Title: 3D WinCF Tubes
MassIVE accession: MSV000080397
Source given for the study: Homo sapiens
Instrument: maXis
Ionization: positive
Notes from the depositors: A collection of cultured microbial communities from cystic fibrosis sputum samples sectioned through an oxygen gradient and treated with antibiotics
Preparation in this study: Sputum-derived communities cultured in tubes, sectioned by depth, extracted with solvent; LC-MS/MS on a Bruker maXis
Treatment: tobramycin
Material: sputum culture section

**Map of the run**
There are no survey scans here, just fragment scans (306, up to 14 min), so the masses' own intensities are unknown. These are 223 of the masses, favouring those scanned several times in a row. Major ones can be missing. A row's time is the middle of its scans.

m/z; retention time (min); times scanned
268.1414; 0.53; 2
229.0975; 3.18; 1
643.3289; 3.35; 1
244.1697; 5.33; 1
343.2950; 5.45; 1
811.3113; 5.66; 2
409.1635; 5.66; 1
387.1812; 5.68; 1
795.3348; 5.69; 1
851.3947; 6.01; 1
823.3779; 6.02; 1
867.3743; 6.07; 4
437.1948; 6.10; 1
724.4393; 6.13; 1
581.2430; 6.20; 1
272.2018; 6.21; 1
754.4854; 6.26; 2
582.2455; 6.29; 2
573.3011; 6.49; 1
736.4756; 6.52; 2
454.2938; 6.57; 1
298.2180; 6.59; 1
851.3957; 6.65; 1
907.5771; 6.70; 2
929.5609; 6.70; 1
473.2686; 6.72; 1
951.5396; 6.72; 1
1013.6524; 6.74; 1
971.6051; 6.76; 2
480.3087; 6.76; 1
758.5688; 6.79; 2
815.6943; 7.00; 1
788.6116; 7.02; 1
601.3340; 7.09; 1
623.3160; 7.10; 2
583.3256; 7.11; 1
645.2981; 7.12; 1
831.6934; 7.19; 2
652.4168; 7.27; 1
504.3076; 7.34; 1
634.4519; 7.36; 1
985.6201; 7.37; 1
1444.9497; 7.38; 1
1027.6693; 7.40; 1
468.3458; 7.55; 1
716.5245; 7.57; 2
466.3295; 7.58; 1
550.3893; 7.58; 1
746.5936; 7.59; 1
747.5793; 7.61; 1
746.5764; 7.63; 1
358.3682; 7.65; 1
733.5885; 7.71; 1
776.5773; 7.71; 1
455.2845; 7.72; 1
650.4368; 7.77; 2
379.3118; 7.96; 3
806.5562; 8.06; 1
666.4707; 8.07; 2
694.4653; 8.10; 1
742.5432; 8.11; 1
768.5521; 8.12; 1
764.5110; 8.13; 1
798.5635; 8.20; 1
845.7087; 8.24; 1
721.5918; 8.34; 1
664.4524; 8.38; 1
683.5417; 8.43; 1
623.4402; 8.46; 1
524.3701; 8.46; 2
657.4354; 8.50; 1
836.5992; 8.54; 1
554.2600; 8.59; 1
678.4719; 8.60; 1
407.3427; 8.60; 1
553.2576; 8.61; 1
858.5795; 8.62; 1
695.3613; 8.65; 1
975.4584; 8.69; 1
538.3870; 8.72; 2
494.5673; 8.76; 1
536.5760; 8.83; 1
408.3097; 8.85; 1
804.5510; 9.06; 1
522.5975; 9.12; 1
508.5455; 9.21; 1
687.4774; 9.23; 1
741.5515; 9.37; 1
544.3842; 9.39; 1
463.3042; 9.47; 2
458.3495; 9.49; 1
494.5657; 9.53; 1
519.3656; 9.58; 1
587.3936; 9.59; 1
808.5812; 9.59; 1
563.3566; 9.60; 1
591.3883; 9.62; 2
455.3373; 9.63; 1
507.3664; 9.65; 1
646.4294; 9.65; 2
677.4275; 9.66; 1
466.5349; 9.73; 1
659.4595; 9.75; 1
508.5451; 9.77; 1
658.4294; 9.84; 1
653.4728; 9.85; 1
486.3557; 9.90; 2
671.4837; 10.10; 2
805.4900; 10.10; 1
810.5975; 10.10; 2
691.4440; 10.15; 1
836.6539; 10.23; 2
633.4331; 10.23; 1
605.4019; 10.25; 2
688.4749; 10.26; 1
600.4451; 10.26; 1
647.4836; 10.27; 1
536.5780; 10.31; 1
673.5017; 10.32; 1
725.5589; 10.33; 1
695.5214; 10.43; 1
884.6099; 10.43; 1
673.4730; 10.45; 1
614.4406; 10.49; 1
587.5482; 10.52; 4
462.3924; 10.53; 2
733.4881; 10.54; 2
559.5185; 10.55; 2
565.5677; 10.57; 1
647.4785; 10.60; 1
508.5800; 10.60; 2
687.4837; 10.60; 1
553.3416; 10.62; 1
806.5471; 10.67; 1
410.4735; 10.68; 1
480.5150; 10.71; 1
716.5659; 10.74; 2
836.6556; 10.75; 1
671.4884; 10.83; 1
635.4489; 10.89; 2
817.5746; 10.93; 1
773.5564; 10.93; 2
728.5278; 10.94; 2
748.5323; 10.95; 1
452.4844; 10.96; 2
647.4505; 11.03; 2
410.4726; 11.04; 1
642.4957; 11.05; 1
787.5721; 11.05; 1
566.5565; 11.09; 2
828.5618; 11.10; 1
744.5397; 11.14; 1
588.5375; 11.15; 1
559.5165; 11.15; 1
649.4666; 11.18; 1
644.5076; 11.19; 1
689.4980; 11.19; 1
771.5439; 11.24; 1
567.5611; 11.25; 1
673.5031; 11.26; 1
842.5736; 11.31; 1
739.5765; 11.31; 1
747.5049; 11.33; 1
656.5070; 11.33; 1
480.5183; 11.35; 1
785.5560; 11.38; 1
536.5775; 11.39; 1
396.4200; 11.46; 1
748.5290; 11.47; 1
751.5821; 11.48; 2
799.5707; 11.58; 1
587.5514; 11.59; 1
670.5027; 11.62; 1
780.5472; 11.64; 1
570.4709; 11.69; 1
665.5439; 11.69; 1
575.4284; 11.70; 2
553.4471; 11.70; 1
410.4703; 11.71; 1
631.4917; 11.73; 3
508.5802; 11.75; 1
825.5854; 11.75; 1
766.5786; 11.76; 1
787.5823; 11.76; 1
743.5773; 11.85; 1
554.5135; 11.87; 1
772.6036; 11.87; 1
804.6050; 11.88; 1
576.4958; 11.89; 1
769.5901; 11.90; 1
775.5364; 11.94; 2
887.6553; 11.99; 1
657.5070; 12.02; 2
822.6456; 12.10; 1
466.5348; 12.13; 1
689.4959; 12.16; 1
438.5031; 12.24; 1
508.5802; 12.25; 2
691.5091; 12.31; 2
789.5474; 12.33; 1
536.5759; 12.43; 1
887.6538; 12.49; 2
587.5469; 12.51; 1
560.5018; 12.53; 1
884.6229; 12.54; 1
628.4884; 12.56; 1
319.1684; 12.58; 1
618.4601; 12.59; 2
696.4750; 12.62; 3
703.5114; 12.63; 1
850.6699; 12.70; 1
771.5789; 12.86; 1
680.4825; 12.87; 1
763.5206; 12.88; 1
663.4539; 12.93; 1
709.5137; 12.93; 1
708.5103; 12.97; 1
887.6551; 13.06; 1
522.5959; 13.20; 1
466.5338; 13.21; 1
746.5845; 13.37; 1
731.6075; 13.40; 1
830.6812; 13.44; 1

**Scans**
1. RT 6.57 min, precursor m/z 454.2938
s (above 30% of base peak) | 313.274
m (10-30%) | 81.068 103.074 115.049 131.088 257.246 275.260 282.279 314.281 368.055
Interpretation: [M+H]+ of LPE 16:0, C21H44NO7P (rule-based lipid annotation). The spectrum gives chain length, not branching or attachment site.
Peak assignments:
- 103.074 C5H11O2+
- 257.246 C16H33O2+
- 282.279 C18H36NO+
- 313.274 C19H37O3+

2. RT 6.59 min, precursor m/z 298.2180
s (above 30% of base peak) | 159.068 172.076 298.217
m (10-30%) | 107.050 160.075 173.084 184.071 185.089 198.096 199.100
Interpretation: [M+H]+ of C20H27NO; a weak lead is CCCCCCCCC=CCc1cc(=O)c2ccccc2[nH]1 or something close to it. Likely class: Quinolines and derivatives.
Peak assignments:
- 160.075 C10H10NO+
- 172.076 C11H10NO+
- 298.217 precursor

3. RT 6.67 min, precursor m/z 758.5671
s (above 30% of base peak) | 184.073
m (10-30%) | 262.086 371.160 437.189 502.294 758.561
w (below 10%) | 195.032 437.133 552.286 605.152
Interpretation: Fragments are those of a phosphatidylcholine. Mass fits PC 34:2, C42H80NO8P, as [M+H]+. Sum composition; the individual chains are not resolved.
Peak assignments:
- 184.073 C5H15NO4P+
- 371.160 C18H28O6P+
- 502.294 C25H45NO7P+
- 758.561 precursor

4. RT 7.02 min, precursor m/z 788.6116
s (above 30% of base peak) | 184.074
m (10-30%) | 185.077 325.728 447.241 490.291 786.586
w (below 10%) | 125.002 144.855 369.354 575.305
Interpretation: [M+H]+ of PC 36:1, C44H86NO8P (rule-based lipid annotation). Only the total of carbons and double bonds is known.
Peak assignments:
- 490.291 C24H45NO7P+

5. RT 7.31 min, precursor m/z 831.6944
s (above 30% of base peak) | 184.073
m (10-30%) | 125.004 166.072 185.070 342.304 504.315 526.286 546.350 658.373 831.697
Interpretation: Tentatively the lipid SM 42:0;O4 (C47H97N2O8P, [M+H-H2O]+).
Peak assignments:
- 184.073 C5H15NO4P+
- 185.070 C11H9N2O+
- 831.697 precursor

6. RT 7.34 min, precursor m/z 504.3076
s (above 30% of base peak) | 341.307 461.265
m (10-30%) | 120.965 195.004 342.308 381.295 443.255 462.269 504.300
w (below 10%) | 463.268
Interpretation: Tentative: LPE 18:0 (C23H48NO7P, [M+Na]+). The spectrum gives chain length, not branching or attachment site. Compound class: lysophosphatidylethanolamine.
Peak assignments:
- 381.295 C21H42NaO4+
- 443.255 C21H41NaO6P+
- 461.265 C21H43NaO7P+
- 504.300 precursor

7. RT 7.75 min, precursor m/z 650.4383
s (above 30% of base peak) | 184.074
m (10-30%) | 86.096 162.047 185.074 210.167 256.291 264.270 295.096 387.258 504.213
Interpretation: Tentatively the lipid PC 25:1;O (C33H64NO9P, [M+H]+).

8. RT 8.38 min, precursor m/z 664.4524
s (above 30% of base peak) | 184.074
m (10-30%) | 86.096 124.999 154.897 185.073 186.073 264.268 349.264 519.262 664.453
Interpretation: Tentatively the lipid PC 26:1;O (C34H66NO9P, [M+H]+).
Peak assignments:
- 86.096 C5H12N+
- 124.999 C2H6O4P+
- 264.268 C18H34N+
- 664.453 precursor

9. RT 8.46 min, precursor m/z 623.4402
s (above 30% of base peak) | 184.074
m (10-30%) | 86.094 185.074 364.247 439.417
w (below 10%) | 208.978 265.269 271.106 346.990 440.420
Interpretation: Tentatively the lipid PC 23:1 (C31H60NO8P, [M+NH4]+).

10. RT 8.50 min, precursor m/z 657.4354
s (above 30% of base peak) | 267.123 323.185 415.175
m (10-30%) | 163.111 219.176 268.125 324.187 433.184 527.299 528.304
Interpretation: Tentatively CC(C)(C)c1cc(CCC(=O)OCC(CO)(CO)COC(=O)CCc2cc(C(C)(C)C)c(O)c(C(C)(C)C)c2)cc(C(C)(C)C)c1O (C39H60O8, [M+H]+). Likely class: Benzene and substituted derivatives.
Peak assignments:
- 163.111 C11H15O+
- 267.123 C14H19O5+
- 323.185 C18H27O5+
- 415.175 C23H27O7+
- 433.184 C23H29O8+
- 527.299 C31H43O7+
Possible structures for C39H60O8 [M+H]+ (probability):
- CC(C)(C)c1cc(CCC(=O)OCC(CO)(CO)COC(=O)CCc2cc(C(C)(C)C)c(O)c(C(C)(C)C)c2)cc(C(C)(C)C)c1O (64%)
- CC(C)(C)c1cc(CCC(=O)OCC(C)(COC(=O)CCc2cc(C(C)(C)C)c(O)c(C(C)(C)C)c2)C(O)O)cc(C(C)(C)C)c1O (7%)
- none of these (29%)

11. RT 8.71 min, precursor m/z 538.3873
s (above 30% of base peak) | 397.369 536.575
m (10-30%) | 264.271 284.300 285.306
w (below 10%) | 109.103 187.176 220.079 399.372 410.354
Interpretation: [M+H]+ of LPE 22:0, C27H56NO7P (rule-based lipid annotation). Branching and the place of the chain on the backbone are not determined.
Peak assignments:
- 397.369 C25H49O3+

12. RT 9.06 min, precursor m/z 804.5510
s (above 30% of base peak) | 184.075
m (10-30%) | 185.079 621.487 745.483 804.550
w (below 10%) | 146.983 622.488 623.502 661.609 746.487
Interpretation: Probably PC 38:7, C46H78NO8P, as [M+H]+.
Peak assignments:
- 146.983 C4H4O4P+
- 184.075 C12H10NO+
- 622.488 C37H69NO4P+
- 745.483 C43H70O8P+
- 804.550 precursor

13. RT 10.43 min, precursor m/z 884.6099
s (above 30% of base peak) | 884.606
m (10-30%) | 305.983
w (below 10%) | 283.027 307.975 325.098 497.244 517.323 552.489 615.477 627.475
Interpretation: Probably Hex2Cer 34:1;O2, C46H87NO13, as [M+Na]+. Another ion of the same compound would help confirm this.
Peak assignments:
- 627.475 C34H68NaO8+
- 884.606 precursor

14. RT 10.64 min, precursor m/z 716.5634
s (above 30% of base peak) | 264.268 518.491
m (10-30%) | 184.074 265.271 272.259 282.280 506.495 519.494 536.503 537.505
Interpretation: Tentatively the lipid HexCer 34:1;O3 (C40H77NO9, [M+H]+).
Peak assignments:
- 264.268 C18H34N+
- 272.259 C16H34NO2+
- 282.280 C18H36NO+
- 506.495 C33H64NO2+
- 518.491 C34H64NO2+
- 536.503 C34H66NO3+
- 537.505 C38H65O+

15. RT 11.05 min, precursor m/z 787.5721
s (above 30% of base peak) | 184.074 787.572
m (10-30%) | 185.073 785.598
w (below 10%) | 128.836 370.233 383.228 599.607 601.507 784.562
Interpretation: Tentatively the lipid SM 41:8;O2 (C46H79N2O6P, [M+H]+).
Peak assignments:
- 383.228 C16H36N2O6P+
- 787.572 precursor

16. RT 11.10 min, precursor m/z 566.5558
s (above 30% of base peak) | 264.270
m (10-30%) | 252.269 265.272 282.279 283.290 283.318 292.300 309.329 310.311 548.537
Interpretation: Tentatively the lipid Cer 36:1;O2 (C36H71NO3, [M+H]+). A better scan would help confirm this.
Peak assignments:
- 252.269 C17H34N+
- 264.270 C18H34N+
- 282.279 C18H36NO+
- 292.300 C20H38N+
- 310.311 C20H40NO+
- 548.537 C36H70NO2+

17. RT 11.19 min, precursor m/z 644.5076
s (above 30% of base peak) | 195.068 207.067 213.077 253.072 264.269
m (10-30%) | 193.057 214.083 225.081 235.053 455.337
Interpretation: Fragments are those of a hexosylceramide. Mass fits HexCer 18:1;O2/12:0, C36H69NO8, as [M+H]+.
Peak assignments:
- 264.269 C18H34N+
- 455.337 C26H47O6+

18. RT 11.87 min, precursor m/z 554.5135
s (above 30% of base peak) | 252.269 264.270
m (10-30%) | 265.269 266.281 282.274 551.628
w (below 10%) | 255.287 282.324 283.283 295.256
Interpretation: Probably Cer 34:1;O3, C34H67NO4, as [M+H]+.
Peak assignments:
- 252.269 C17H34N+
- 264.270 C18H34N+

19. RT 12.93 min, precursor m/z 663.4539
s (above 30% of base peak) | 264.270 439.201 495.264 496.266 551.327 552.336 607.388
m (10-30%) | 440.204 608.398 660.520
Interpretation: Tentatively Tris(2,4-di-tert-butylphenyl)phosphate, CC(C)(C)c1ccc(OP(=O)(Oc2ccc(C(C)(C)C)cc2C(C)(C)C)Oc2ccc(C(C)(C)C)cc2C(C)(C)C)c(C(C)(C)C)c1 (C42H63O4P, [M+H]+). Likely class: Organic phosphoric acids and derivatives.
Peak assignments:
- 439.201 C26H32O4P+
- 495.264 C30H40O4P+
- 551.327 C34H48O4P+
- 607.388 C38H56O4P+
Possible structures for C42H63O4P [M+H]+ (probability):
- Tris(2,4-di-tert-butylphenyl)phosphate, CC(C)(C)c1ccc(OP(=O)(Oc2ccc(C(C)(C)C)cc2C(C)(C)C)Oc2ccc(C(C)(C)C)cc2C(C)(C)C)c(C(C)(C)C)c1 (52%)
- tris(2,6-ditert-butylphenyl) phosphate, CC(C)(C)c1cccc(C(C)(C)C)c1OP(=O)(Oc1c(C(C)(C)C)cccc1C(C)(C)C)Oc1c(C(C)(C)C)cccc1C(C)(C)C (8%)
- tris(2,5-ditert-butylphenyl) phosphate, CC(C)(C)c1ccc(C(C)(C)C)c(OP(=O)(Oc2cc(C(C)(C)C)ccc2C(C)(C)C)Oc2cc(C(C)(C)C)ccc2C(C)(C)C)c1 (3%)
- none of these (37%)

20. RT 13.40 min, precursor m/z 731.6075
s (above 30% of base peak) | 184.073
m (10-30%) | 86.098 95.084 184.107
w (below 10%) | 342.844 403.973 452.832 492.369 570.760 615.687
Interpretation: Lipid: SM 36:1;O2 (C41H83N2O6P, [M+H]+).
Peak assignments:
- 95.084 C7H11+
- 184.073 C5H15NO4P+

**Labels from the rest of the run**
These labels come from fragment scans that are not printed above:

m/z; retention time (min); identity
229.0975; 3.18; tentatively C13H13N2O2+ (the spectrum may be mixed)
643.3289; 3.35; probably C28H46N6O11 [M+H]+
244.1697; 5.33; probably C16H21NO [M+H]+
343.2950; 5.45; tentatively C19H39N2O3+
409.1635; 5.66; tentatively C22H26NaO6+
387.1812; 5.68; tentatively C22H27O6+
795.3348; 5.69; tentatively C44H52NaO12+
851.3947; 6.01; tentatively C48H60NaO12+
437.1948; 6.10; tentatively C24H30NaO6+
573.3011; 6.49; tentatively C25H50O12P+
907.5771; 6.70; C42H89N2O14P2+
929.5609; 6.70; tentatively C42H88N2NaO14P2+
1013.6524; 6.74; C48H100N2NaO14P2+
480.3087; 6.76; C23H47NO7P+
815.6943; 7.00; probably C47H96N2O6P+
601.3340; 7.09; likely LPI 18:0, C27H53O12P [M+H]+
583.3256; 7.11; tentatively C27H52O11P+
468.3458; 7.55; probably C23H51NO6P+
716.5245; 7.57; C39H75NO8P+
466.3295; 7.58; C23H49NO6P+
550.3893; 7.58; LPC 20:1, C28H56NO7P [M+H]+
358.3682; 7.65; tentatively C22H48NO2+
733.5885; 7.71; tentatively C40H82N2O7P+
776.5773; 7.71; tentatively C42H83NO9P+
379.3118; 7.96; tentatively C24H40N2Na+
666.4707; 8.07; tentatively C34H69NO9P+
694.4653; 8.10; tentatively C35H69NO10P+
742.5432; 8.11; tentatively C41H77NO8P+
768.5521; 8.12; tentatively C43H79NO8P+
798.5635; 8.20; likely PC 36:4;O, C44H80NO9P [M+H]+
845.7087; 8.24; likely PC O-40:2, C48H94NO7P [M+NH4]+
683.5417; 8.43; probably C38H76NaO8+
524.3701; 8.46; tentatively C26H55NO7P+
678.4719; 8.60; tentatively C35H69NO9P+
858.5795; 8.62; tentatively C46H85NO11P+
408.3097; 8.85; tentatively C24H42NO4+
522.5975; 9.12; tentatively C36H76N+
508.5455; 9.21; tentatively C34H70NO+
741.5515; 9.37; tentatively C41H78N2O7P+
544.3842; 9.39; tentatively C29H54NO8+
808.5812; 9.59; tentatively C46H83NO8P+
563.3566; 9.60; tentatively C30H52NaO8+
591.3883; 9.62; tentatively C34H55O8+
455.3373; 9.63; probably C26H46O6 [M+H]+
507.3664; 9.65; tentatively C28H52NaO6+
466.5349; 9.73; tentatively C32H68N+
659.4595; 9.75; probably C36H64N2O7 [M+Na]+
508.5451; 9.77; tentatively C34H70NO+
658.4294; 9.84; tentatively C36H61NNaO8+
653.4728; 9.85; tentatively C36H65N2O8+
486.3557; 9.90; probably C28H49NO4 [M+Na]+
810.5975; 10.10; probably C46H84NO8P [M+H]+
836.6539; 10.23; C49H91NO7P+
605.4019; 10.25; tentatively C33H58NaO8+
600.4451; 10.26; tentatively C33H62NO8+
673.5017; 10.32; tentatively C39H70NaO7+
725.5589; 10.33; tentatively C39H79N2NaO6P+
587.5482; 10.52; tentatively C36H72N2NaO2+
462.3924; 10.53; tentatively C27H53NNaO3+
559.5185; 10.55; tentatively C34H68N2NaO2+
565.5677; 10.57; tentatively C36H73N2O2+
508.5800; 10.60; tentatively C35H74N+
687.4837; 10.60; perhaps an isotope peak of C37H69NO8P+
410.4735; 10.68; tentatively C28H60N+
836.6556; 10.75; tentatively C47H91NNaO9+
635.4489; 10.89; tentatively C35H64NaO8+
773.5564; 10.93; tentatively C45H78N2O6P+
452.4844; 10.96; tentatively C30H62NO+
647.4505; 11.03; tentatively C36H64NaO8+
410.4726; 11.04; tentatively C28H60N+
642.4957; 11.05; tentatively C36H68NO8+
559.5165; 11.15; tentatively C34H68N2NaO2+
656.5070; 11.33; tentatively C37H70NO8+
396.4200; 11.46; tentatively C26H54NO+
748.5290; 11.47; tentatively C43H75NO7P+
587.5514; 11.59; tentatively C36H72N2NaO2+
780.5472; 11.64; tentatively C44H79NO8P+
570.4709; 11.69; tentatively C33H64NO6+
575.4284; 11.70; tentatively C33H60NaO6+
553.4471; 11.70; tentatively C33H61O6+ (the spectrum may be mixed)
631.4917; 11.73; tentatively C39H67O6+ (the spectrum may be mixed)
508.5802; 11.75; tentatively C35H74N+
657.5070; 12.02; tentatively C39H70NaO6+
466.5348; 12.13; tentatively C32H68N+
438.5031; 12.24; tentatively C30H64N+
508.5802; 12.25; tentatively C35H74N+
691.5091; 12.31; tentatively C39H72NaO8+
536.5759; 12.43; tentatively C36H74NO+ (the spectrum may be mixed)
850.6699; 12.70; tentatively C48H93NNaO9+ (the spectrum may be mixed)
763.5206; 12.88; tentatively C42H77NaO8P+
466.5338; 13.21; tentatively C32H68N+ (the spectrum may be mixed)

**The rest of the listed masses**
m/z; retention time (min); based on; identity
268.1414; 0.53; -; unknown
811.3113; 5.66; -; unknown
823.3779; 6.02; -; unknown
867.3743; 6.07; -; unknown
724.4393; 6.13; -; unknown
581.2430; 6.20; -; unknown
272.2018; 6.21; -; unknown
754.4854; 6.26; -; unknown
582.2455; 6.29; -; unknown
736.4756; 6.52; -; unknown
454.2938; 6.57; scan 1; LPE 16:0, C21H44NO7P [M+H]+
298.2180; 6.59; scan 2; tentatively CCCCCCCCC=CCc1cc(=O)c2ccccc2[nH]1 or an isomer, C20H27NO [M+H]+
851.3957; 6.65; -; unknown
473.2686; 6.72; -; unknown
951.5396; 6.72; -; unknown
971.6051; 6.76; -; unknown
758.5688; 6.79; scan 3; PC 34:2, C42H80NO8P [M+H]+
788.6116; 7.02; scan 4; PC 36:1, C44H86NO8P [M+H]+
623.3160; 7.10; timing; probably [M+Na]+ of the molecule that gives 601.3340 (likely LPI 18:0)
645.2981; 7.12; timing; probably [M+2Na-H]+ of the molecule that gives 601.3340 (likely LPI 18:0)
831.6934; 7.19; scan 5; tentatively SM 42:0;O4, C47H97N2O8P [M+H-H2O]+
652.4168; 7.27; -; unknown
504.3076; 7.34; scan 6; tentatively LPE 18:0 or an isomer, C23H48NO7P [M+Na]+
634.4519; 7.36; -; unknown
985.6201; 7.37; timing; probably [2M+Na]+ of the molecule that gives 504.3076 (tentatively LPE 18:0 or an isomer)
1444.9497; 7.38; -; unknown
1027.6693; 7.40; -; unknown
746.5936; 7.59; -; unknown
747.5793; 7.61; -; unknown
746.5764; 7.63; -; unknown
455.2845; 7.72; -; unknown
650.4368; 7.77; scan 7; tentatively PC 25:1;O, C33H64NO9P [M+H]+
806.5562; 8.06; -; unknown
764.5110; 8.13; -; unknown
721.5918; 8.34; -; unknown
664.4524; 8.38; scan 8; tentatively PC 26:1;O, C34H66NO9P [M+H]+
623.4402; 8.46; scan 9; tentatively PC 23:1, C31H60NO8P [M+NH4]+
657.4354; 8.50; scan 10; tentatively CC(C)(C)c1cc(CCC(=O)OCC(CO)(CO)COC(=O)CCc2cc(C(C)(C)C)c(O)c(C(C)(C)C)c2)cc(C(C)(C)C)c1O, C39H60O8 [M+H]+, usually a lab contaminant
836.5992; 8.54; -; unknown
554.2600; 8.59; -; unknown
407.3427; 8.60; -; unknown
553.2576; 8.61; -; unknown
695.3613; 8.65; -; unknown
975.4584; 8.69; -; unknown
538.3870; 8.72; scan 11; LPE 22:0, C27H56NO7P [M+H]+
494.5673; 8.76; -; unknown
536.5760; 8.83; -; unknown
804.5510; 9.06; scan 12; likely PC 38:7, C46H78NO8P [M+H]+
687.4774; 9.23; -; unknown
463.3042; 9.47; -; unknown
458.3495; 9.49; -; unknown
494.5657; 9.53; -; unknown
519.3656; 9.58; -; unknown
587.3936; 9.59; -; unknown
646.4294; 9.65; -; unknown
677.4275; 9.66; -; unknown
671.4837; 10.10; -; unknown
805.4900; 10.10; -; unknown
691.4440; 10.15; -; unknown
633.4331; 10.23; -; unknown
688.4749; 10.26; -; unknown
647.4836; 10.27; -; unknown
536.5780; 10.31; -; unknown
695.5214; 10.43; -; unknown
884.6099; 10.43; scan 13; likely Hex2Cer 34:1;O2, C46H87NO13 [M+Na]+
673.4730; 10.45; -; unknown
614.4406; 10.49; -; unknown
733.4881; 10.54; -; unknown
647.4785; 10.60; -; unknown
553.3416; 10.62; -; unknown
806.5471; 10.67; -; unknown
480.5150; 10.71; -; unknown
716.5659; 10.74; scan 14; tentatively HexCer 34:1;O3, C40H77NO9 [M+H]+
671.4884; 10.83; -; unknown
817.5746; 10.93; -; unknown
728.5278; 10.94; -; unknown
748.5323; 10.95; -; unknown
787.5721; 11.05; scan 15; tentatively SM 41:8;O2, C46H79N2O6P [M+H]+
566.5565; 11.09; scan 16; tentatively Cer 36:1;O2, C36H71NO3 [M+H]+
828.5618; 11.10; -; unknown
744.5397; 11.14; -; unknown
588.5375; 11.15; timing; probably [M+Na]+ of the molecule that gives 566.5565 (tentatively Cer 36:1;O2)
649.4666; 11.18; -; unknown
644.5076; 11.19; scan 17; HexCer 18:1;O2/12:0, C36H69NO8 [M+H]+
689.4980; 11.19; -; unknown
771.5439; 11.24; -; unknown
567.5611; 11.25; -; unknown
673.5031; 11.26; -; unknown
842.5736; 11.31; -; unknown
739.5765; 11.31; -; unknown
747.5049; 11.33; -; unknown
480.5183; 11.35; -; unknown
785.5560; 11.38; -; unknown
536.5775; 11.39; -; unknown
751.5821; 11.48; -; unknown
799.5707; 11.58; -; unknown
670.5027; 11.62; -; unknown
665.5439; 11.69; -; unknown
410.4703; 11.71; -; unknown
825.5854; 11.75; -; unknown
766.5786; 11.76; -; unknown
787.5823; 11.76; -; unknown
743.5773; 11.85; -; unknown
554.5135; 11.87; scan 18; likely Cer 34:1;O3, C34H67NO4 [M+H]+
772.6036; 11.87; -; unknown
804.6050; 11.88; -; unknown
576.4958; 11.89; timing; probably [M+Na]+ of the molecule that gives 554.5135 (likely Cer 34:1;O3)
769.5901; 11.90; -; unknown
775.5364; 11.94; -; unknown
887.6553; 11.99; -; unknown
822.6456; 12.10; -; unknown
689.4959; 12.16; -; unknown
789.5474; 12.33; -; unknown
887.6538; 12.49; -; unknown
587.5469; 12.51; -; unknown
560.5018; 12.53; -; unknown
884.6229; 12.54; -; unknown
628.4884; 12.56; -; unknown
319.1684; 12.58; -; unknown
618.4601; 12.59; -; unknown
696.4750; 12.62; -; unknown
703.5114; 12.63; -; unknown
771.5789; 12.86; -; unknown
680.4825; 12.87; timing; probably [M+NH4]+ of the molecule that gives 663.4539 (tentatively Tris(2,4-di-tert-butylphenyl)phosphate), usually a lab contaminant
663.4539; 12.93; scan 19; tentatively Tris(2,4-di-tert-butylphenyl)phosphate, C42H63O4P [M+H]+, usually a lab contaminant
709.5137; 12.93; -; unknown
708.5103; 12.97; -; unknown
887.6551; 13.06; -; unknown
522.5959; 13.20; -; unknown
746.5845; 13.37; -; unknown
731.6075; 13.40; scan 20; SM 36:1;O2, C41H83N2O6P [M+H]+
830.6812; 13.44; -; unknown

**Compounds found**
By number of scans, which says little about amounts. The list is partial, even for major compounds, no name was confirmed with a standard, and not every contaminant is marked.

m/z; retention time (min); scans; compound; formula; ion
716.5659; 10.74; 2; tentatively HexCer 34:1;O3; C40H77NO9; [M+H]+
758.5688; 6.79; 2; PC 34:2; C42H80NO8P; [M+H]+
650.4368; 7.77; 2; tentatively PC 25:1;O; C33H64NO9P; [M+H]+
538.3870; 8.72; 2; LPE 22:0; C27H56NO7P; [M+H]+
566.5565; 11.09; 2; tentatively Cer 36:1;O2; C36H71NO3; [M+H]+
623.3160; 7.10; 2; likely LPI 18:0; C27H53O12P; probably [M+Na]+
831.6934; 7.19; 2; tentatively SM 42:0;O4; C47H97N2O8P; [M+H-H2O]+
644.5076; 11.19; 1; HexCer 18:1;O2/12:0; C36H69NO8; [M+H]+
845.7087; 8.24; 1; likely PC O-40:2; C48H94NO7P; [M+NH4]+
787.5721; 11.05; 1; tentatively SM 41:8;O2; C46H79N2O6P; [M+H]+
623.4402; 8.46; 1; tentatively PC 23:1; C31H60NO8P; [M+NH4]+
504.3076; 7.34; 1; tentatively LPE 18:0 or an isomer; C23H48NO7P; [M+Na]+
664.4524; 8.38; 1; tentatively PC 26:1;O; C34H66NO9P; [M+H]+
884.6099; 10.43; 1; likely Hex2Cer 34:1;O2; C46H87NO13; [M+Na]+
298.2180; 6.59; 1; tentatively CCCCCCCCC=CCc1cc(=O)c2ccccc2[nH]1 or an isomer; C20H27NO; [M+H]+
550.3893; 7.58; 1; LPC 20:1; C28H56NO7P; [M+H]+
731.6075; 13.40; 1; SM 36:1;O2; C41H83N2O6P; [M+H]+
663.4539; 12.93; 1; tentatively Tris(2,4-di-tert-butylphenyl)phosphate, usually a lab contaminant; C42H63O4P; [M+H]+
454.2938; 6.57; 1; LPE 16:0; C21H44NO7P; [M+H]+
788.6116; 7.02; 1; PC 36:1; C44H86NO8P; [M+H]+
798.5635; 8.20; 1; likely PC 36:4;O; C44H80NO9P; [M+H]+
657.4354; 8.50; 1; tentatively CC(C)(C)c1cc(CCC(=O)OCC(CO)(CO)COC(=O)CCc2cc(C(C)(C)C)c(O)c(C(C)(C)C)c2)cc(C(C)(C)C)c1O, usually a lab contaminant; C39H60O8; [M+H]+
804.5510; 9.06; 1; likely PC 38:7; C46H78NO8P; [M+H]+
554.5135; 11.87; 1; likely Cer 34:1;O3; C34H67NO4; [M+H]+